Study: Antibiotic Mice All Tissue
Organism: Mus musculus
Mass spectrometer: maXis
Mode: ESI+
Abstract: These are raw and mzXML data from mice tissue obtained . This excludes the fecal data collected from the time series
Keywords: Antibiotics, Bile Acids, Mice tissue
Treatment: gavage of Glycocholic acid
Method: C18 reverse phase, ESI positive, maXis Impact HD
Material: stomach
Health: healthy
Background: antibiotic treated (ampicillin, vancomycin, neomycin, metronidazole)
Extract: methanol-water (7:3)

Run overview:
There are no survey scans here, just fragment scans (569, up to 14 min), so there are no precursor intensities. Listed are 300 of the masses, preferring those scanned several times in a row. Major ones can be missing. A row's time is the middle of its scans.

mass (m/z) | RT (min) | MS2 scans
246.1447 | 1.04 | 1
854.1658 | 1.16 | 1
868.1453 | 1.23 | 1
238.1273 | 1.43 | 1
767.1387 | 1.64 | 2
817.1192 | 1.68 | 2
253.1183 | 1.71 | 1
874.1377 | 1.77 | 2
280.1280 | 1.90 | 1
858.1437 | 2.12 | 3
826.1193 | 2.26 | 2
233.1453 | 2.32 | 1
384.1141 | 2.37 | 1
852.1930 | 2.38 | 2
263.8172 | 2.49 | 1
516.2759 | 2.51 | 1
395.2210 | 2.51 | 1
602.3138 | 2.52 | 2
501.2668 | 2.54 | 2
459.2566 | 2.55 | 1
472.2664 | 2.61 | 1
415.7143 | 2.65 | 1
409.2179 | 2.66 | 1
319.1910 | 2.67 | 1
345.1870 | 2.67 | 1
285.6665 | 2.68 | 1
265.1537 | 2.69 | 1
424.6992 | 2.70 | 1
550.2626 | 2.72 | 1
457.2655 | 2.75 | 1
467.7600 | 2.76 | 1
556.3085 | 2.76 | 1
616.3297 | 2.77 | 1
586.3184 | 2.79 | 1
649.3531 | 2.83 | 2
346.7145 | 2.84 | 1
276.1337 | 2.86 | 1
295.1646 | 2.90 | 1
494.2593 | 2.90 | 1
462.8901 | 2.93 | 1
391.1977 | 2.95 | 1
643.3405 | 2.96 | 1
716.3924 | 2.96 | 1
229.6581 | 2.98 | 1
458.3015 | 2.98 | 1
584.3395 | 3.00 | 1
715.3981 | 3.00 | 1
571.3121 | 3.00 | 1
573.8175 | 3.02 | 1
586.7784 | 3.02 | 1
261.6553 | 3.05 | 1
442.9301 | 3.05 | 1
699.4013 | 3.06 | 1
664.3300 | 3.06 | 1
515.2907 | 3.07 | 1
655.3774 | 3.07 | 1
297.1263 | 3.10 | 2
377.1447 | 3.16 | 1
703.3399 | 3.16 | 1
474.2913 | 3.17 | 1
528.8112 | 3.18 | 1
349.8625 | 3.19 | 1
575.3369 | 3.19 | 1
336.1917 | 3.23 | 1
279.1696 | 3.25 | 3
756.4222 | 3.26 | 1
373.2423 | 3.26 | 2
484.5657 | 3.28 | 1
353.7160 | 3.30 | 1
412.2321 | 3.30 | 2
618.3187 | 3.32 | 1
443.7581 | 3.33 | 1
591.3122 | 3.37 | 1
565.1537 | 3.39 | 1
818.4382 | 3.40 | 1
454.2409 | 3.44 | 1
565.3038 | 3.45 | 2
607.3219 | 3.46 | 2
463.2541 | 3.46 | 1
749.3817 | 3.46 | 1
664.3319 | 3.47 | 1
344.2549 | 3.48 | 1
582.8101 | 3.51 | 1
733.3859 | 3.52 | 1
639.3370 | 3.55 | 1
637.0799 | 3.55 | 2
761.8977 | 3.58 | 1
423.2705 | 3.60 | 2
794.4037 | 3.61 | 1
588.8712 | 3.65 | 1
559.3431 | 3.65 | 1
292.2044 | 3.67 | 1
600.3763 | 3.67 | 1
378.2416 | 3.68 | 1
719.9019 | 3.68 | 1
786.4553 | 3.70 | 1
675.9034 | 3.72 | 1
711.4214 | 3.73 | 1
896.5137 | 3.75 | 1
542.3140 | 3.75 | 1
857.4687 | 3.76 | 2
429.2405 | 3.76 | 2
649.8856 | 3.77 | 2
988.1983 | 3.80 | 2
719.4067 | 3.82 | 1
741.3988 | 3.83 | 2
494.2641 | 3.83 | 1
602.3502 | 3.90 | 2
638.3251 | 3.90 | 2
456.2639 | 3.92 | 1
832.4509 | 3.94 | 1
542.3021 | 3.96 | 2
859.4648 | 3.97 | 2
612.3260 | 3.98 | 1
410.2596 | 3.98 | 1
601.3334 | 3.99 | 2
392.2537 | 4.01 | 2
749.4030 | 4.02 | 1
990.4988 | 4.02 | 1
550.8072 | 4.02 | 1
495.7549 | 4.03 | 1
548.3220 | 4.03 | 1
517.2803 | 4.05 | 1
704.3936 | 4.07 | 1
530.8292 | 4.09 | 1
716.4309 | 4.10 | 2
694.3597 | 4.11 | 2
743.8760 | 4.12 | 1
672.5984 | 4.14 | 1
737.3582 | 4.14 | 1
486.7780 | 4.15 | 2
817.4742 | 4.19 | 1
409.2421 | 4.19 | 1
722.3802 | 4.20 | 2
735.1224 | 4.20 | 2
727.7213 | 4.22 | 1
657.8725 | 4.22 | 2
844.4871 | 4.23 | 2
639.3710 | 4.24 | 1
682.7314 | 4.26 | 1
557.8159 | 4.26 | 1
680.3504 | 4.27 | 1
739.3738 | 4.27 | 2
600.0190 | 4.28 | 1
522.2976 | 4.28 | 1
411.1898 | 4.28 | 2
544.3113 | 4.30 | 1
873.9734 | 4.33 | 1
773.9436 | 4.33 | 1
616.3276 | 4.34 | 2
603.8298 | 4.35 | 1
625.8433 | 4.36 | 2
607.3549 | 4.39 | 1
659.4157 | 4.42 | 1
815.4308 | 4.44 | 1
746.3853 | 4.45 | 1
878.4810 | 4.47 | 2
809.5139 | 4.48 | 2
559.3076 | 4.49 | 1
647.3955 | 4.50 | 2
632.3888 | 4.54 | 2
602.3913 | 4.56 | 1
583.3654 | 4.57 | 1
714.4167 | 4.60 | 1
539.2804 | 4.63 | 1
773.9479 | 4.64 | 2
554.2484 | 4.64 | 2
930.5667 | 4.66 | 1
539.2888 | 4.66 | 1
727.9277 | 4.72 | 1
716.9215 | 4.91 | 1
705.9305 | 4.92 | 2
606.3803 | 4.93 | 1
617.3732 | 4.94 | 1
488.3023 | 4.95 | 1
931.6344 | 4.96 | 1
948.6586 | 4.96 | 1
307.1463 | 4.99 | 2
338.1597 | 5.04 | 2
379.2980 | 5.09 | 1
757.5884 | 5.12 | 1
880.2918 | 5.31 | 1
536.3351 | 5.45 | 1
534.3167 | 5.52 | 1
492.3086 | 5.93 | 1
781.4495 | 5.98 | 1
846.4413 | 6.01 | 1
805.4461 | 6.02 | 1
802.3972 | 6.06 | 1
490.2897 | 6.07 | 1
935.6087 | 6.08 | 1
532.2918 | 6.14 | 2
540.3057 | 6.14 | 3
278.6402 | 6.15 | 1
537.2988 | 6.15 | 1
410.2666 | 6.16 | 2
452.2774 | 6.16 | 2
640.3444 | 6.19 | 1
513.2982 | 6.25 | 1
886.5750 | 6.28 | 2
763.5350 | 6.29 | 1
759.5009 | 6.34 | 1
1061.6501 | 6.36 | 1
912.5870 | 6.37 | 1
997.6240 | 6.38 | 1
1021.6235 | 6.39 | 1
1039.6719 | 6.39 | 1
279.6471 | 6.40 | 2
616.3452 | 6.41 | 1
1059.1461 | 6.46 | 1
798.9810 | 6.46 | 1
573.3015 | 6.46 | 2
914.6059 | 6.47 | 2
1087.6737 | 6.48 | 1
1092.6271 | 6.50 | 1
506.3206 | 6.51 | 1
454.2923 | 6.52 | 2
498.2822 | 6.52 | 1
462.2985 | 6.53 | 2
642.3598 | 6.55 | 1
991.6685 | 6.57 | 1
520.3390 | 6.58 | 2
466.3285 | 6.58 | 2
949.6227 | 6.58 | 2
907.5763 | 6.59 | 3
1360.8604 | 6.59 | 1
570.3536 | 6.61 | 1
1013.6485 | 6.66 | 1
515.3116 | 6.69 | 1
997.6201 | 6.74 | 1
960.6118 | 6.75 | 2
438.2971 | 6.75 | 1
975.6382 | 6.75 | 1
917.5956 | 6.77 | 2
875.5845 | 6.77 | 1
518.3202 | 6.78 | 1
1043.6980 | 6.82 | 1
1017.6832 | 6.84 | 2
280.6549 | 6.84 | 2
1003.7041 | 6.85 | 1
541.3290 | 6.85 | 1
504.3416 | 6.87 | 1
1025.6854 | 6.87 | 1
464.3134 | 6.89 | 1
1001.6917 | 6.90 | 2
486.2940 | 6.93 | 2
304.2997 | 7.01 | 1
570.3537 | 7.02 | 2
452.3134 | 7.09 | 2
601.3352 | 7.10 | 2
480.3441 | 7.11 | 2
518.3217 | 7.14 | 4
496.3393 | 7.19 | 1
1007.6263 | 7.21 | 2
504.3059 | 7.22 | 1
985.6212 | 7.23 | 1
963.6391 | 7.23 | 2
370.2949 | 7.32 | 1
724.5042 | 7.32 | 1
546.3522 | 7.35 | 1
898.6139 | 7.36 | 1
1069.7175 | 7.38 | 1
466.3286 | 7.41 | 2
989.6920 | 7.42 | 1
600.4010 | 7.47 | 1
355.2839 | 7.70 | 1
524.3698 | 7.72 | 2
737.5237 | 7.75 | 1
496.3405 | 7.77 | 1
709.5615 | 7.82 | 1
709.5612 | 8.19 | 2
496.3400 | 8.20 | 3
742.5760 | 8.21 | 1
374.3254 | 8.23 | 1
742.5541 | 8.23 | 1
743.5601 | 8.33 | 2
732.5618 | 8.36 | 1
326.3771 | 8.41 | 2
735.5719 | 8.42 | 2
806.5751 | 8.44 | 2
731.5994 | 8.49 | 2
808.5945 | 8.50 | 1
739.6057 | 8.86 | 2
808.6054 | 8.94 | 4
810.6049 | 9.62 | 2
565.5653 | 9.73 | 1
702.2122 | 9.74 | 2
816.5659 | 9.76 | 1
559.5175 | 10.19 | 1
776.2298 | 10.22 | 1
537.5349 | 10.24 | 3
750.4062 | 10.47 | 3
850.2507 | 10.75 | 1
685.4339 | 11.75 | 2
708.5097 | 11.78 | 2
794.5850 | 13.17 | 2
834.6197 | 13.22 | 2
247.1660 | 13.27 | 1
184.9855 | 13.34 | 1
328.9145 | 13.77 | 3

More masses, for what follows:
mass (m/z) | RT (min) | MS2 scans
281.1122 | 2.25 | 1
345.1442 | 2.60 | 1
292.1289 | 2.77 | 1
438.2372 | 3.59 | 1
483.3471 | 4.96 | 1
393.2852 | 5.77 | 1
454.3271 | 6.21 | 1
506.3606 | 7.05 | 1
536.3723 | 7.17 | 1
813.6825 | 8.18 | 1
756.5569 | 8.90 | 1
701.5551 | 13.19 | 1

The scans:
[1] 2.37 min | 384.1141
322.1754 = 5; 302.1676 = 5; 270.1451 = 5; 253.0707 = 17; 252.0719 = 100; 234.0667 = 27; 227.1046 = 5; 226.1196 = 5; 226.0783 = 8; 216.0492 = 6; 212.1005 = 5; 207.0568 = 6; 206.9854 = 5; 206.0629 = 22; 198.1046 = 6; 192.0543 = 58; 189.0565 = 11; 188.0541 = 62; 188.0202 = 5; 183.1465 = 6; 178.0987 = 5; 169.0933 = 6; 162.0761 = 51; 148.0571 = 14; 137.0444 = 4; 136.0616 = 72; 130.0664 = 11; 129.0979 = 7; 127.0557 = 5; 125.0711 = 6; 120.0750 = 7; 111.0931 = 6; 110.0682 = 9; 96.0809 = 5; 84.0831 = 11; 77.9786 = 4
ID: C14H17N5O8, [M+H]+: S-N6-succinyladenosine or an isomer (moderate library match). O=C(O)CC(Nc1ncnc2c1ncn2C1OC(CO)C(O)C1O)C(=O)O. Compound class: Purine nucleosides.
Peaks:
m/z 252.0719 C9H10N5O4+
m/z 188.0541 C7H10NO5+
m/z 136.0616 C5H6N5+

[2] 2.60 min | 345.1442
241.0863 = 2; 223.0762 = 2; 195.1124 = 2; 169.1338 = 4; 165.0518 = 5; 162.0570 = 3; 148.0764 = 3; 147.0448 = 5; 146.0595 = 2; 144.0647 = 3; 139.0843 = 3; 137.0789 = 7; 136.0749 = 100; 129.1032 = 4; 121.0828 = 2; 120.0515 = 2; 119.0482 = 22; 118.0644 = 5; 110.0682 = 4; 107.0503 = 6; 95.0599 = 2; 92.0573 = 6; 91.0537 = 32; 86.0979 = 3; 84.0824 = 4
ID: Tentatively Tyr-Tyr, NC(Cc1ccc(O)cc1)C(=O)NC(Cc1ccc(O)cc1)C(=O)O or a related isomer (C18H20N2O5, [M+H]+). Class: Carboxylic acids and derivatives.
Peaks:
m/z 136.0749 C8H10NO+
m/z 119.0482 C8H7O+
m/z 118.0644 C8H8N+
m/z 91.0537 C7H7+

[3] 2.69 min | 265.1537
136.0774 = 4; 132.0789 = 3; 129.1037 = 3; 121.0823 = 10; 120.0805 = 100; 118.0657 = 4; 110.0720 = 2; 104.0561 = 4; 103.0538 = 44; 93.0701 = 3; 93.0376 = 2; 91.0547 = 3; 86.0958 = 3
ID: Tentatively Phenylalanylvaline, CC(C)C(NC(=O)C(N)Cc1ccccc1)C(=O)O or a related isomer (C14H20N2O3, [M+H]+). Class: Carboxylic acids and derivatives.
Peaks:
m/z 120.0805 C8H10N+
m/z 103.0538 C8H7+

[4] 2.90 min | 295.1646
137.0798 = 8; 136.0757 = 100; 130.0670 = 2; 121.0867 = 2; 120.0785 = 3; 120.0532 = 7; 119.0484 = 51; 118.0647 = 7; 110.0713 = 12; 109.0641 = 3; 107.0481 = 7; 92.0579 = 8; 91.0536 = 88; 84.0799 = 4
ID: H-Tyr-Leu-OH, CC(C)CC(NC(=O)C(N)Cc1ccc(O)cc1)C(=O)O or a close isomer (C15H22N2O4, [M+H]+). Class: Carboxylic acids and derivatives.
Possible structures for C15H22N2O4 [M+H]+ (probability):
H-Tyr-Leu-OH, CC(C)CC(NC(=O)C(N)Cc1ccc(O)cc1)C(=O)O: 39%
H-Tyr-Ile-OH, CCC(C)C(NC(=O)C(N)Cc1ccc(O)cc1)C(=O)O: 9%
other: 52%
Peaks:
m/z 136.0757 C8H10NO+
m/z 119.0484 C8H7O+
m/z 118.0647 C8H8N+
m/z 107.0481 C7H7O+
m/z 91.0536 C7H7+

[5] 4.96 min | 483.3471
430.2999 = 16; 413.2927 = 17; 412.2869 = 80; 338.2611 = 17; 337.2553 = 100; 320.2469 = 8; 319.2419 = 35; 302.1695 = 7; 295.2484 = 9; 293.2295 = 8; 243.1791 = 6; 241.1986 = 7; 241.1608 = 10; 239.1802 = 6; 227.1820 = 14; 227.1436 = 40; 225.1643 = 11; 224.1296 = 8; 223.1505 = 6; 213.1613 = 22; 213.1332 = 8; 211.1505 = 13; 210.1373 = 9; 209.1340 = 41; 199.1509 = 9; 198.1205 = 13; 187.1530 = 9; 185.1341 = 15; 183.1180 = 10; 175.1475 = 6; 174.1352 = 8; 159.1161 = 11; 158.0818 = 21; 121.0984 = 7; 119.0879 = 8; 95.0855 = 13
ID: glycocholic acid, CC(CCC(=O)NCC(=O)O)C1CCC2C3C(O)CC4CC(O)CCC4(C)C3CC(O)C12C or a close isomer (C26H43NO6, [M+NH4]+). Class: Steroids and steroid derivatives.
Possible structures for C26H43NO6 [M+NH4]+ (probability):
glycocholic acid, CC(CCC(=O)NCC(=O)O)C1CCC2C3C(O)CC4CC(O)CCC4(C)C3CC(O)C12C: 30%
CC(CCC(=O)NCC(=O)O)C1CCC2C3(O)CCC4CC(O)CCC4(C)C3CC(O)C12C: 7%
other: 63%
Peaks:
m/z 337.2553 C17H37O6+
m/z 319.2419 C24H31+
m/z 293.2295 C15H33O5+
m/z 239.1802 C18H23+
m/z 227.1436 C16H19O+
m/z 225.1643 C17H21+
m/z 175.1475 C13H19+
m/z 159.1161 C12H15+
m/z 158.0818 C7H12NO3+
m/z 95.0855 C7H11+

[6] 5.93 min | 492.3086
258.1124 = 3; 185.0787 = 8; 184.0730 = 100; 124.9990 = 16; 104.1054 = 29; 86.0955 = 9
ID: lysophosphatidylcholine; LPC 16:2; C24H46NO7P; [M+H]+.
Peaks:
m/z 184.0730 C5H15NO4P+
m/z 124.9990 C2H6O4P+
m/z 104.1054 C5H14NO+
m/z 86.0955 C5H12N+

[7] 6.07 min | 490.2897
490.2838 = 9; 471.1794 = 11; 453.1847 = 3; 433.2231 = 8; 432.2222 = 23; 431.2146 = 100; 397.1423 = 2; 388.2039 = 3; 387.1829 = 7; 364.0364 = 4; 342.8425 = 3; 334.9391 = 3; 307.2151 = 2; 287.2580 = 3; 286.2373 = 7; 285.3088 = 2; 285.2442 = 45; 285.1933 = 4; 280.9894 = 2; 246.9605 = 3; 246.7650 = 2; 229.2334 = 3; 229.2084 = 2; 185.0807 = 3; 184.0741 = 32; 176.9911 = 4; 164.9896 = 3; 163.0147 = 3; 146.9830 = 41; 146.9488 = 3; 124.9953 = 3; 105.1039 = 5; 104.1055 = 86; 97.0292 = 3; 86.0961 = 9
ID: Level 3: C22H46NO7P | [M+Na]+ | LPC 14:0 or isomer. (lysophosphatidylcholine).
Peaks:
m/z 490.2838 precursor
m/z 431.2146 C19H37NaO7P+ loss of C3H9N
m/z 285.2442 C20H31N+•
m/z 176.9911 C3H7NaO5P+
m/z 146.9830 C4H4O4P+
m/z 104.1055 C5H14NO+
m/z 86.0961 C5H12N+

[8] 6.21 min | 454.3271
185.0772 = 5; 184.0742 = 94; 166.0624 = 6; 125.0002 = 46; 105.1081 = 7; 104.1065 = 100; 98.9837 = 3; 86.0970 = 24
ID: Probably LPC O-14:0, C22H48NO6P, as [M+H]+.
Peaks:
m/z 166.0624 C5H13NO3P+
m/z 125.0002 C2H6O4P+
m/z 104.1065 C5H14NO+
m/z 86.0970 C5H12N+

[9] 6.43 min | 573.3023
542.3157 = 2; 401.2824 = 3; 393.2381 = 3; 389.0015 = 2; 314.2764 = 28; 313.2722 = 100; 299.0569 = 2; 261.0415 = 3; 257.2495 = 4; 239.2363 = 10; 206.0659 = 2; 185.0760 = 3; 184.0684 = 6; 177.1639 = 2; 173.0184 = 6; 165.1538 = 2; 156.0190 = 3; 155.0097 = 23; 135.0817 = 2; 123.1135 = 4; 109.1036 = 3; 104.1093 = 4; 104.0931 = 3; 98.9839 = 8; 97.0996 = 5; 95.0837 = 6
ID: Probably LPI 16:0, C25H49O12P, as [M+H]+.
Peaks:
m/z 313.2722 C19H37O3+
m/z 239.2363 C16H31O+
m/z 155.0097 C3H8O5P+
m/z 98.9839 H4O4P+
m/z 97.0996 C7H13+

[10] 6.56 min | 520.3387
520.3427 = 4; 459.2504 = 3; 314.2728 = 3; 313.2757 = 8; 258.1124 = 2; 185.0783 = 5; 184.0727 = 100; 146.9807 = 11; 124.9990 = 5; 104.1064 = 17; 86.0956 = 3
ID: A weak lead: LPC 18:2, C26H50NO7P, [M+H]+.
Peaks:
m/z 520.3427 precursor
m/z 184.0727 C5H15NO4P+
m/z 124.9990 C2H6O4P+
m/z 104.1064 C5H14NO+

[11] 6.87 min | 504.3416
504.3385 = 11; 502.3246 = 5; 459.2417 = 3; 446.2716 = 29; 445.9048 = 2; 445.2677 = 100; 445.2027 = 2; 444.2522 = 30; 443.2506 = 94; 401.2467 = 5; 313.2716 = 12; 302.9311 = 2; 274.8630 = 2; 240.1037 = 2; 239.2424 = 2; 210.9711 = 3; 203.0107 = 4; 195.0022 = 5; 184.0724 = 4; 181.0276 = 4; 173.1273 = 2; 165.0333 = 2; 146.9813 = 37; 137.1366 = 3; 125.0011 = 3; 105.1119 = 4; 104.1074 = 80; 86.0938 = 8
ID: A weak lead: LPC O-16:0, C24H52NO6P, [M+Na]+.
Peaks:
m/z 504.3385 precursor
m/z 445.2677 C21H43NaO6P+ loss of C3H9N
m/z 313.2716 C19H37O3+
m/z 195.0022 C3H9NaO6P+
m/z 146.9813 C2H5NaO4P+
m/z 104.1074 C5H14NO+

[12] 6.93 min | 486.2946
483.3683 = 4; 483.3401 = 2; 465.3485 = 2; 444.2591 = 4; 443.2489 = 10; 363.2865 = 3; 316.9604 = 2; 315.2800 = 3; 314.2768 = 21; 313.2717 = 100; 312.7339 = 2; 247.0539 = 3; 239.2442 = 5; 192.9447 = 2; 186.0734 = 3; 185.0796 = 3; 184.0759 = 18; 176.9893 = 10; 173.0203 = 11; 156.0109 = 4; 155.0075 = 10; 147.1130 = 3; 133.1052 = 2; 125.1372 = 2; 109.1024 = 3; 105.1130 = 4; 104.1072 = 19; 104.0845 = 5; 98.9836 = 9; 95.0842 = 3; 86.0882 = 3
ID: A weak lead: LPE O-18:2, C23H46NO6P, [M+Na]+. A better scan would help confirm this.
Peaks:
m/z 443.2489 C21H41NaO6P+ loss of C2H5N
m/z 313.2717 C19H37O3+
m/z 184.0759 C12H10NO+
m/z 104.1072 C5H14NO+

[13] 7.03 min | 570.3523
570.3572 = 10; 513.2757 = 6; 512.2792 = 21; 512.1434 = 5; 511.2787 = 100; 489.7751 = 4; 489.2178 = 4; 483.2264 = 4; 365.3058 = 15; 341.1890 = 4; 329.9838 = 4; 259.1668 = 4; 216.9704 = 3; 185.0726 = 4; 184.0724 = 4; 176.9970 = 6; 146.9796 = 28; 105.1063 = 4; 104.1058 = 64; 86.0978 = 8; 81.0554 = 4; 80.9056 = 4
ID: A weak lead: LPC 20:2, C28H54NO7P, [M+Na]+.
Peaks:
m/z 570.3572 precursor
m/z 511.2787 C25H45NaO7P+ loss of C3H9N
m/z 104.1058 C5H14NO+

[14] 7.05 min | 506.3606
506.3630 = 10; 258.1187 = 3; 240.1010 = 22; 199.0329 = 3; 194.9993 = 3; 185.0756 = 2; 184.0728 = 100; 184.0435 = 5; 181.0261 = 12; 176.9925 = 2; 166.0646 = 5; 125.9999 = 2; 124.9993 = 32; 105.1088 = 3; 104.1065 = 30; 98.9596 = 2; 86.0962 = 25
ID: A weak lead: LPC O-18:2, C26H52NO6P, [M+H]+.
Peaks:
m/z 506.3630 precursor
m/z 184.0728 C5H15NO4P+
m/z 181.0261 C5H10O5P+
m/z 166.0646 C12H8N+
m/z 124.9993 C2H6O4P+
m/z 104.1065 C5H14NO+
m/z 86.0962 C5H12N+

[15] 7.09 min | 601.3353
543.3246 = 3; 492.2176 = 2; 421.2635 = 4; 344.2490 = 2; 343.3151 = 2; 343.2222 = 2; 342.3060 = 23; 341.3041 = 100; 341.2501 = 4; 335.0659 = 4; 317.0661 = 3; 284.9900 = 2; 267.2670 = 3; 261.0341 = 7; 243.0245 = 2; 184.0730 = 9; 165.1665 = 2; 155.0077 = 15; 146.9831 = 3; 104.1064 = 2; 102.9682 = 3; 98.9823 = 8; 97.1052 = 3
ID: Probably LPI 18:0, C27H53O12P, as [M+H]+.
Peaks:
m/z 341.3041 C21H41O3+

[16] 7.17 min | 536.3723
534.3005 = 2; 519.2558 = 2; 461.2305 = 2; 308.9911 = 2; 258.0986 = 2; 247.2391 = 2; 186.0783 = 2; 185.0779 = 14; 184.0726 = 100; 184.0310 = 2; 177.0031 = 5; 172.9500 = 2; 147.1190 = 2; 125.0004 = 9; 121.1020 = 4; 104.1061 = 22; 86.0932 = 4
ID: LPC 19:1, C27H54NO7P, [M+H]+; lysophosphatidylcholine by its class-specific fragments.
Peaks:
m/z 184.0726 C5H15NO4P+
m/z 125.0004 C2H6O4P+
m/z 104.1061 C5H14NO+

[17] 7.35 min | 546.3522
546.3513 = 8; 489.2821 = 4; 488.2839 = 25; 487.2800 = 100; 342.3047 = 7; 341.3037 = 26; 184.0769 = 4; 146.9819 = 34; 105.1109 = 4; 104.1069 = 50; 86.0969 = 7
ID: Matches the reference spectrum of LPC 18:0: C26H54NO7P, ion [M+Na]+. Class: lysophosphatidylcholine.
Peaks:
m/z 546.3513 precursor
m/z 487.2800 C23H45NaO7P+ loss of C3H9N
m/z 341.3037 C21H41O3+
m/z 146.9819 C2H5NaO4P+
m/z 104.1069 C5H14NO+
m/z 86.0969 C5H12N+

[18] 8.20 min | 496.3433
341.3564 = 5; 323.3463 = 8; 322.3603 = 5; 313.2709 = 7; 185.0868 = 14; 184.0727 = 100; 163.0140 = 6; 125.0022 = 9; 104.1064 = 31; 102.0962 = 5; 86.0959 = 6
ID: [M+H]+ of C24H50NO7P. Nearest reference: LPC 16:0; the fit is partial.
Peaks:
m/z 313.2709 C19H37O3+
m/z 184.0727 C5H15NO4P+
m/z 104.1064 C5H14NO+
m/z 86.0959 C5H12N+

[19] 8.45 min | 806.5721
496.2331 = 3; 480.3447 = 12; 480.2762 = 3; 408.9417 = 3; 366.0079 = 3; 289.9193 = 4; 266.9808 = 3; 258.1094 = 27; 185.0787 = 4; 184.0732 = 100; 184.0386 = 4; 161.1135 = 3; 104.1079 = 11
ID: Lipid: PC 38:6 (C46H80NO8P, [M+H]+).
Peaks:
m/z 258.1094 C8H21NO6P+
m/z 184.0732 C5H15NO4P+

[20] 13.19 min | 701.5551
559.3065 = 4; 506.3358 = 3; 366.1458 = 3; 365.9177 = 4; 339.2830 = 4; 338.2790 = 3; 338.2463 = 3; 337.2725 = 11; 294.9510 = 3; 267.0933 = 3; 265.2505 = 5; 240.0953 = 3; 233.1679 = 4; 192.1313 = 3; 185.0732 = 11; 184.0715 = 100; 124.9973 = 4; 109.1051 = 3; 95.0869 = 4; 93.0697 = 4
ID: SM 34:2;O2, C39H77N2O6P, [M+H]+; sphingomyelin by its class-specific fragments.
Peaks:
m/z 337.2725 C21H37O3+
m/z 265.2505 C18H33O+
m/z 184.0715 C5H15NO4P+
m/z 93.0697 C7H9+

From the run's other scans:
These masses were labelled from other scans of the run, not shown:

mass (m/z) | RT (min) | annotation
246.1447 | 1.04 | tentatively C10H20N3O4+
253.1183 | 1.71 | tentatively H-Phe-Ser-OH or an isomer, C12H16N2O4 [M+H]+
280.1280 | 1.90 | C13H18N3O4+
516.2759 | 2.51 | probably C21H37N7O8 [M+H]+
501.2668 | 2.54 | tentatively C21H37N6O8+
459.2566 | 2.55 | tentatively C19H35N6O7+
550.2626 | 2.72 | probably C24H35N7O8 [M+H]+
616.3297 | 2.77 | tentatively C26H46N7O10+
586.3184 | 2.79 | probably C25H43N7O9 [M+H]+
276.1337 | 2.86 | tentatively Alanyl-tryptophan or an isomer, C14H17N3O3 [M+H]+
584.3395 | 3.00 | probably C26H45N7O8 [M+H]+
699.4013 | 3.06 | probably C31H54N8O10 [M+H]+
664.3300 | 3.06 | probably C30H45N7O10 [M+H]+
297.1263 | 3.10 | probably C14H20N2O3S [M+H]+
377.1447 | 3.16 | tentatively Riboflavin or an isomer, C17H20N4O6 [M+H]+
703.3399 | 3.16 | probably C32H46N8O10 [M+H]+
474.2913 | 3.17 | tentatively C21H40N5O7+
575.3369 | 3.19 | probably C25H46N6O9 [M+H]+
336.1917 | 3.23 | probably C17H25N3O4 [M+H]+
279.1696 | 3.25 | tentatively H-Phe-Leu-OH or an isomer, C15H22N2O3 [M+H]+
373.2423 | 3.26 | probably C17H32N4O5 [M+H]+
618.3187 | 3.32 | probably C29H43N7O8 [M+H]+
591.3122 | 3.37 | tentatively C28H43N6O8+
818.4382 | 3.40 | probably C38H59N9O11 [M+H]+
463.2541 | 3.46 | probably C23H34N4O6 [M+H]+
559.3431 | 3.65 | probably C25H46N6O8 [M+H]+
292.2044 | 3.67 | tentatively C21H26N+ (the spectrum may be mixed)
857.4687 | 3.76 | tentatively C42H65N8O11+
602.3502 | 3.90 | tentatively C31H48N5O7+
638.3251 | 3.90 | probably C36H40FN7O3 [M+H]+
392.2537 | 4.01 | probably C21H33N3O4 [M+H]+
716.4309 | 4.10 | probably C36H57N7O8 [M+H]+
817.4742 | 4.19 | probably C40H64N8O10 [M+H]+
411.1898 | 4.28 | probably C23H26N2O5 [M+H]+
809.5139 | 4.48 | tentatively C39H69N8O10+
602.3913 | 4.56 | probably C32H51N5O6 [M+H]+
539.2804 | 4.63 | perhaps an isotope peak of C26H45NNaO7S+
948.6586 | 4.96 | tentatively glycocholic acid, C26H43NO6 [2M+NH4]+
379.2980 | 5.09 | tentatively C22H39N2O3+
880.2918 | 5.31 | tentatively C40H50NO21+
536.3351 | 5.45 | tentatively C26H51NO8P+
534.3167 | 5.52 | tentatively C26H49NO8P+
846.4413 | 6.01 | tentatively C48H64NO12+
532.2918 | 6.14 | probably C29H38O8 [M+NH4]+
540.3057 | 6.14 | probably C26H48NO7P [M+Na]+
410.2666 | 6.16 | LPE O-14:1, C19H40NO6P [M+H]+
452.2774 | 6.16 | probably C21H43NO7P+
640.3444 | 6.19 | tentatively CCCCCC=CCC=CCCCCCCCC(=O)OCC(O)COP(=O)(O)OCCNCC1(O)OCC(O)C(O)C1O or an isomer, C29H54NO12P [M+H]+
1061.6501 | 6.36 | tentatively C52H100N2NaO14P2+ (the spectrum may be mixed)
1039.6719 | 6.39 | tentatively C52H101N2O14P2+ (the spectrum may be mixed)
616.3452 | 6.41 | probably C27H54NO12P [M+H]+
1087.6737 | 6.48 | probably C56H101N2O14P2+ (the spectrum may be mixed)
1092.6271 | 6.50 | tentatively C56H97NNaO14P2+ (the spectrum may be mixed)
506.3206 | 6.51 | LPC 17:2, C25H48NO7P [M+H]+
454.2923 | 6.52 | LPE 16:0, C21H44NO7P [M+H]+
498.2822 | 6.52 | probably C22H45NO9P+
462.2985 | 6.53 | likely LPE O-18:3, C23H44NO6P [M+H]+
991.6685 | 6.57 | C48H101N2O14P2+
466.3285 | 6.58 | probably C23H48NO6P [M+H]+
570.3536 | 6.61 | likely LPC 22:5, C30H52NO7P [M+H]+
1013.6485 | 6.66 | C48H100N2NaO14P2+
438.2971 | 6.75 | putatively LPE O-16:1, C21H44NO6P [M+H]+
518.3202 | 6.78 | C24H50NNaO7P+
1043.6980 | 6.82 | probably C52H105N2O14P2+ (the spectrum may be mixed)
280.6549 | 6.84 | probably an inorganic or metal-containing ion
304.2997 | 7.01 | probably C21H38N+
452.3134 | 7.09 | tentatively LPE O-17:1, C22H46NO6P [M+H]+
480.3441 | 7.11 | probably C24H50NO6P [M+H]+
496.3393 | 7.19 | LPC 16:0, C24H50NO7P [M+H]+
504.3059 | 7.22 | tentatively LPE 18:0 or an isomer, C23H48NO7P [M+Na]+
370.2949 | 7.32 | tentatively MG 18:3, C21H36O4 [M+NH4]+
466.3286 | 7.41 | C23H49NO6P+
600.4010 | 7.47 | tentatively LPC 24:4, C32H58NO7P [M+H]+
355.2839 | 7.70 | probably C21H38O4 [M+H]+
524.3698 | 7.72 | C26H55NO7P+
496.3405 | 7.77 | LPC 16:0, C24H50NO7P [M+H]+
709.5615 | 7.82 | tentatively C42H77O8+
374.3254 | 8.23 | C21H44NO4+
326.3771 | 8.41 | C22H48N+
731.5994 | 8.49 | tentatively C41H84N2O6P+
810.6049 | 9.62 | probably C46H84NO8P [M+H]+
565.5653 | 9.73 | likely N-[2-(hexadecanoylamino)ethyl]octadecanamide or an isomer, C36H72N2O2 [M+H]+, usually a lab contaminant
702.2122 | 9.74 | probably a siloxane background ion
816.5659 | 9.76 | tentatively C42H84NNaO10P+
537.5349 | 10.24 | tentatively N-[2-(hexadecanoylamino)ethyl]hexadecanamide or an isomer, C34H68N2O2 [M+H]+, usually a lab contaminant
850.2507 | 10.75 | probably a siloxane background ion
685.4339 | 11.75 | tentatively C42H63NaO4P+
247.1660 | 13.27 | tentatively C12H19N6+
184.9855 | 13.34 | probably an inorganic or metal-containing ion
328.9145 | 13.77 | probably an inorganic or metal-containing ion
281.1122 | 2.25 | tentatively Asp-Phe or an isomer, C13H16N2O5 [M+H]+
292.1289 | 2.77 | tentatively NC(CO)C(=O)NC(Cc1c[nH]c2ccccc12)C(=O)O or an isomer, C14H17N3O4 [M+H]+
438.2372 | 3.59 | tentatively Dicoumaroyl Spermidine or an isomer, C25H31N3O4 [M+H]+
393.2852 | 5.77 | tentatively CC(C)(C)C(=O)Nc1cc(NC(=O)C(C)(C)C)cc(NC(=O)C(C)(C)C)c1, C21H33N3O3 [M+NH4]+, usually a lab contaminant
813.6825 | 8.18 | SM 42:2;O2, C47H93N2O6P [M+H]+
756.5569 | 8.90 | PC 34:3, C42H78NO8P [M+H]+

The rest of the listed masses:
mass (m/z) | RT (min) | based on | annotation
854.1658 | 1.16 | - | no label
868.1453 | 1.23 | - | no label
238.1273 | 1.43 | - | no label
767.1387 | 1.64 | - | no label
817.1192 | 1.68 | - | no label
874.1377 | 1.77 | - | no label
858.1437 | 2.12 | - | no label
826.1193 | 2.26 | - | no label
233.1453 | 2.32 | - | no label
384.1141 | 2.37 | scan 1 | tentatively S-N6-succinyladenosine or an isomer, C14H17N5O8 [M+H]+
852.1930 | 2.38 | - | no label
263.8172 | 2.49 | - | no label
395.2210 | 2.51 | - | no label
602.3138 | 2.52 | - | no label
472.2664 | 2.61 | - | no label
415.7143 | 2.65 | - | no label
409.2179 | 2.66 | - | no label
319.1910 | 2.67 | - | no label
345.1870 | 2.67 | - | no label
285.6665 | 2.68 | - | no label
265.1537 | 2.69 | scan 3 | tentatively Phenylalanylvaline or an isomer, C14H20N2O3 [M+H]+
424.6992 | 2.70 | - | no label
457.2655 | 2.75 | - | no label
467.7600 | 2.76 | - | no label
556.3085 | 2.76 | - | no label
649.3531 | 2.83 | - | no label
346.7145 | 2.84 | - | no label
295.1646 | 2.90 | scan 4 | H-Tyr-Leu-OH or an isomer, C15H22N2O4 [M+H]+
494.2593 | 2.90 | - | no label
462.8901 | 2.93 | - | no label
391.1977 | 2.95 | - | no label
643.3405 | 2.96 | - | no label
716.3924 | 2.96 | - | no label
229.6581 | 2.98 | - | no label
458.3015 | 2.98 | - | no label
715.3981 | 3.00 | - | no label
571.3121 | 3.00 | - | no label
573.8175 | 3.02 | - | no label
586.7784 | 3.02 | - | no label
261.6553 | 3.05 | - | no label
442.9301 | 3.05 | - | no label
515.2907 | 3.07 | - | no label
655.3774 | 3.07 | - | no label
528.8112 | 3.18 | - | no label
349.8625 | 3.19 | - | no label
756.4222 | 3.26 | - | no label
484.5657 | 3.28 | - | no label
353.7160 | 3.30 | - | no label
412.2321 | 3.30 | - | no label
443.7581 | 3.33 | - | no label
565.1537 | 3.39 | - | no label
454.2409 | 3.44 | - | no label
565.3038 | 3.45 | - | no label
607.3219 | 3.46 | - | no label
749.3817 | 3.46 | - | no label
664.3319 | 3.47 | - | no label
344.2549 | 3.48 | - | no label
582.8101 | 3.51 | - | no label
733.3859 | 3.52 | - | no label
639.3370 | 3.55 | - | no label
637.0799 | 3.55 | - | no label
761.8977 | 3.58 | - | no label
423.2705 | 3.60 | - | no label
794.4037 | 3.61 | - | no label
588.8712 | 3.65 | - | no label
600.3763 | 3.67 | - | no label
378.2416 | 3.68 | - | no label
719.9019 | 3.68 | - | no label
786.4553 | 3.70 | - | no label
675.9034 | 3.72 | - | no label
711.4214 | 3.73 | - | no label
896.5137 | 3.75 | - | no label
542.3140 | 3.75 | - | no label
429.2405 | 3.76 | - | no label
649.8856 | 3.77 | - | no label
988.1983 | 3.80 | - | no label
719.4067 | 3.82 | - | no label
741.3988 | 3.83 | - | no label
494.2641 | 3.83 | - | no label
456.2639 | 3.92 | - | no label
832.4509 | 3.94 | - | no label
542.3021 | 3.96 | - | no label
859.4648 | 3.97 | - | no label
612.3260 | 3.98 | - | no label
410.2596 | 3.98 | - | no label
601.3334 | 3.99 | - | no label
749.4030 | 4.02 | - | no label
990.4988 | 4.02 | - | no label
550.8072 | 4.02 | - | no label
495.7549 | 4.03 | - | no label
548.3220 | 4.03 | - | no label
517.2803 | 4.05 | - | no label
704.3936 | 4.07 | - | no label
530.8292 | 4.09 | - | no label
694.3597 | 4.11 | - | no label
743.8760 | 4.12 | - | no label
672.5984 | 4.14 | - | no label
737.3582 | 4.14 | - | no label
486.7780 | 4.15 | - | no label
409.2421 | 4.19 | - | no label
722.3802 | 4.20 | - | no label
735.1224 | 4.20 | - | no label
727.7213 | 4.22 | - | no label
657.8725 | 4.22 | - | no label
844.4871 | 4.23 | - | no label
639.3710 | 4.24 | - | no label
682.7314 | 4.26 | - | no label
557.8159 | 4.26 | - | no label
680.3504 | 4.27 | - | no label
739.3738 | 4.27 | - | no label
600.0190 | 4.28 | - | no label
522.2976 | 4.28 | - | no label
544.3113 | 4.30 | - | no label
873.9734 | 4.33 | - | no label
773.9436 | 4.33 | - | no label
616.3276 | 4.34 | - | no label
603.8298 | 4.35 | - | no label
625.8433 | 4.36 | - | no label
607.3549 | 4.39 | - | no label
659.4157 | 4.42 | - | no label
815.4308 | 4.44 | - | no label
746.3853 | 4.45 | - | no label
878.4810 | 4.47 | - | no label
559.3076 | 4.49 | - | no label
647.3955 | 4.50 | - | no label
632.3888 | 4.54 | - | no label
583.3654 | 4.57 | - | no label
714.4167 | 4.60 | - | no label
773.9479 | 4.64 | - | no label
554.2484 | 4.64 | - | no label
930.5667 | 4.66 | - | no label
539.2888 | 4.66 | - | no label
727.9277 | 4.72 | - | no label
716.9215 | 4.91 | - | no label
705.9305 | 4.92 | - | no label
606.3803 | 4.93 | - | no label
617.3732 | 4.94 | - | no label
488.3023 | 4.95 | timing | probably [M+Na]+ of the molecule that gives 483.3471 (glycocholic acid or an isomer)
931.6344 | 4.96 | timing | probably [2M+H]+ of the molecule that gives 948.6586 (tentatively glycocholic acid)
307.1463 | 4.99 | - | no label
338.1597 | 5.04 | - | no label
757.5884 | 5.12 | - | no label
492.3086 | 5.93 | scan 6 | LPC 16:2, C24H46NO7P [M+H]+
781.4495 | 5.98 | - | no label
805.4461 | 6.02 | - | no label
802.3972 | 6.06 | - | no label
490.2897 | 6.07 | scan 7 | tentatively LPC 14:0 or an isomer, C22H46NO7P [M+Na]+
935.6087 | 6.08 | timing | probably [2M+H]+ of the molecule that gives 490.2897 (tentatively LPC 14:0 or an isomer)
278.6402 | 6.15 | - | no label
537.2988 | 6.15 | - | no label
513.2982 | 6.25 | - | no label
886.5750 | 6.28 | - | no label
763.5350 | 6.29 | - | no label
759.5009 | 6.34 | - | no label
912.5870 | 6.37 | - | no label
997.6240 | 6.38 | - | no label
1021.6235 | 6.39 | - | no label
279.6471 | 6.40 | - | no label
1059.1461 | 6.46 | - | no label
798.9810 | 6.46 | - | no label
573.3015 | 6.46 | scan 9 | likely LPI 16:0, C25H49O12P [M+H]+
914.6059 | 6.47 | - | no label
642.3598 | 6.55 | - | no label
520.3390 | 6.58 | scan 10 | tentatively LPC 18:2, C26H50NO7P [M+H]+
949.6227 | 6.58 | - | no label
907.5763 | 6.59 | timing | probably [2M+H]+ of the molecule that gives 454.2923 (LPE 16:0)
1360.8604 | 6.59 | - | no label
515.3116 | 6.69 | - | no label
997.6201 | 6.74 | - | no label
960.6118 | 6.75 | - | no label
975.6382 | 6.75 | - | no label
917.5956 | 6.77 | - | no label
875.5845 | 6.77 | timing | probably [2M+H]+ of the molecule that gives 438.2971 (putatively LPE O-16:1)
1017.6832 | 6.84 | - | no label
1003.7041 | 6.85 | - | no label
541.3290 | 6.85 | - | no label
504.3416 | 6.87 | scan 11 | tentatively LPC O-16:0, C24H52NO6P [M+Na]+
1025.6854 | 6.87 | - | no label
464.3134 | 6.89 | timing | probably [M+H]+ of the molecule that gives 486.2940 (tentatively LPE O-18:2)
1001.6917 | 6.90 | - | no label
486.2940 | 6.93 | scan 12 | tentatively LPE O-18:2, C23H46NO6P [M+Na]+
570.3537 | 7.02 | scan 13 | tentatively LPC 20:2, C28H54NO7P [M+Na]+
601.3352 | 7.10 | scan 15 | likely LPI 18:0, C27H53O12P [M+H]+
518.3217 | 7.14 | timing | probably [M+Na]+ of the molecule that gives 496.3393 (LPC 16:0)
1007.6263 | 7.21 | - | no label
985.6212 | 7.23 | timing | probably [2M+Na]+ of the molecule that gives 504.3059 (tentatively LPE 18:0 or an isomer)
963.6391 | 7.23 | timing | probably [2M+H]+ of the molecule that gives 504.3059 (tentatively LPE 18:0 or an isomer)
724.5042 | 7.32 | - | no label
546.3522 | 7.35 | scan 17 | putatively LPC 18:0, C26H54NO7P [M+Na]+
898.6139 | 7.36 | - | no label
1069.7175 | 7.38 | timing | probably [2M+Na]+ of the molecule that gives 546.3522 (putatively LPC 18:0)
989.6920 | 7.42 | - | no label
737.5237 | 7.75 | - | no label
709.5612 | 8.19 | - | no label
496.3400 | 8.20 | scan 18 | tentatively LPC 16:0 or an isomer, C24H50NO7P [M+H]+
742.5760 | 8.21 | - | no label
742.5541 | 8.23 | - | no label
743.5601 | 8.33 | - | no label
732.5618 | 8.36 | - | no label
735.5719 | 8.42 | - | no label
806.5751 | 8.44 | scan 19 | PC 38:6, C46H80NO8P [M+H]+
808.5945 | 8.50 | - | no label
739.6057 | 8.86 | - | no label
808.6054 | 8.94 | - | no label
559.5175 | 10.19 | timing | probably [M+Na]+ of the molecule that gives 537.5349 (tentatively N-[2-(hexadecanoylamino)ethyl]hexadecanamide or an isomer), usually a lab contaminant
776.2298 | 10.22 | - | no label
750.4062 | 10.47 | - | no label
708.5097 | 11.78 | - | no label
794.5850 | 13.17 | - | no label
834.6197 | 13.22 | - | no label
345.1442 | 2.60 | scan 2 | tentatively Tyr-Tyr or an isomer, C18H20N2O5 [M+H]+
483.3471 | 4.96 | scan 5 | glycocholic acid or an isomer, C26H43NO6 [M+NH4]+
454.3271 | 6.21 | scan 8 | likely LPC O-14:0, C22H48NO6P [M+H]+
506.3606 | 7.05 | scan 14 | tentatively LPC O-18:2, C26H52NO6P [M+H]+
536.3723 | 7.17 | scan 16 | LPC 19:1, C27H54NO7P [M+H]+
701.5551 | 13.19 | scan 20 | SM 34:2;O2, C39H77N2O6P [M+H]+

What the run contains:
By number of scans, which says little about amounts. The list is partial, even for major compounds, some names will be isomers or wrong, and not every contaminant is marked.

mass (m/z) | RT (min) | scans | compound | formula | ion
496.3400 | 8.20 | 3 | tentatively LPC 16:0 or an isomer | C24H50NO7P | [M+H]+
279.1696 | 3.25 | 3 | tentatively H-Phe-Leu-OH or an isomer | C15H22N2O3 | [M+H]+
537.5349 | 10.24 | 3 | tentatively N-[2-(hexadecanoylamino)ethyl]hexadecanamide or an isomer, usually a lab contaminant | C34H68N2O2 | [M+H]+
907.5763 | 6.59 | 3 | LPE 16:0 | C21H44NO7P | probably [2M+H]+
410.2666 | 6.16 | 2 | LPE O-14:1 | C19H40NO6P | [M+H]+
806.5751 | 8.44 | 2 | PC 38:6 | C46H80NO8P | [M+H]+
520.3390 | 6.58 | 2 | tentatively LPC 18:2 | C26H50NO7P | [M+H]+
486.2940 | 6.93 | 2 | tentatively LPE O-18:2 | C23H46NO6P | [M+Na]+
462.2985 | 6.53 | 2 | likely LPE O-18:3 | C23H44NO6P | [M+H]+
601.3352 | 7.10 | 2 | likely LPI 18:0 | C27H53O12P | [M+H]+
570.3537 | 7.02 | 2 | tentatively LPC 20:2 | C28H54NO7P | [M+Na]+
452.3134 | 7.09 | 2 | tentatively LPE O-17:1 | C22H46NO6P | [M+H]+
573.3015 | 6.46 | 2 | likely LPI 16:0 | C25H49O12P | [M+H]+
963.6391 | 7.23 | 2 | tentatively LPE 18:0 or an isomer | C23H48NO7P | probably [2M+H]+
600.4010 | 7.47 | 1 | tentatively LPC 24:4 | C32H58NO7P | [M+H]+
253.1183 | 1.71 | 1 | tentatively H-Phe-Ser-OH or an isomer | C12H16N2O4 | [M+H]+
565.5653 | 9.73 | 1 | likely N-[2-(hexadecanoylamino)ethyl]octadecanamide or an isomer, usually a lab contaminant | C36H72N2O2 | [M+H]+
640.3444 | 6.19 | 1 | tentatively CCCCCC=CCC=CCCCCCCCC(=O)OCC(O)COP(=O)(O)OCCNCC1(O)OCC(O)C(O)C1O or an isomer | C29H54NO12P | [M+H]+
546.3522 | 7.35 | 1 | putatively LPC 18:0 | C26H54NO7P | [M+Na]+
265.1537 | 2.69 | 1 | tentatively Phenylalanylvaline or an isomer | C14H20N2O3 | [M+H]+
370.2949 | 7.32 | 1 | tentatively MG 18:3 | C21H36O4 | [M+NH4]+
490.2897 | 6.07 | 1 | tentatively LPC 14:0 or an isomer | C22H46NO7P | [M+Na]+
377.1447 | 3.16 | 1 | tentatively Riboflavin or an isomer | C17H20N4O6 | [M+H]+
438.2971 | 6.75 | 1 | putatively LPE O-16:1 | C21H44NO6P | [M+H]+
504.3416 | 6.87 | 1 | tentatively LPC O-16:0 | C24H52NO6P | [M+Na]+
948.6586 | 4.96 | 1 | tentatively glycocholic acid | C26H43NO6 | [2M+NH4]+
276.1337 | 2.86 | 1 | tentatively Alanyl-tryptophan or an isomer | C14H17N3O3 | [M+H]+
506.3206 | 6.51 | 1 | LPC 17:2 | C25H48NO7P | [M+H]+
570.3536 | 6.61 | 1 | likely LPC 22:5 | C30H52NO7P | [M+H]+
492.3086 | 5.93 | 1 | LPC 16:2 | C24H46NO7P | [M+H]+
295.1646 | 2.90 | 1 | H-Tyr-Leu-OH or an isomer | C15H22N2O4 | [M+H]+
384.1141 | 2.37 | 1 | tentatively S-N6-succinyladenosine or an isomer | C14H17N5O8 | [M+H]+
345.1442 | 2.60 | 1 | tentatively Tyr-Tyr or an isomer | C18H20N2O5 | [M+H]+
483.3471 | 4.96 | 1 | glycocholic acid or an isomer | C26H43NO6 | [M+NH4]+
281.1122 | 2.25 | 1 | tentatively Asp-Phe or an isomer | C13H16N2O5 | [M+H]+
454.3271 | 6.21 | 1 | likely LPC O-14:0 | C22H48NO6P | [M+H]+
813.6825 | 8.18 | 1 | SM 42:2;O2 | C47H93N2O6P | [M+H]+
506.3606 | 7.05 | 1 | tentatively LPC O-18:2 | C26H52NO6P | [M+H]+
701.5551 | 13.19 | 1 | SM 34:2;O2 | C39H77N2O6P | [M+H]+
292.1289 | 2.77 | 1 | tentatively NC(CO)C(=O)NC(Cc1c[nH]c2ccccc12)C(=O)O or an isomer | C14H17N3O4 | [M+H]+
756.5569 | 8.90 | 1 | PC 34:3 | C42H78NO8P | [M+H]+
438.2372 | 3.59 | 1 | tentatively Dicoumaroyl Spermidine or an isomer | C25H31N3O4 | [M+H]+
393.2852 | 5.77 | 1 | tentatively CC(C)(C)C(=O)Nc1cc(NC(=O)C(C)(C)C)cc(NC(=O)C(C)(C)C)c1, usually a lab contaminant | C21H33N3O3 | [M+NH4]+
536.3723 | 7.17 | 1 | LPC 19:1 | C27H54NO7P | [M+H]+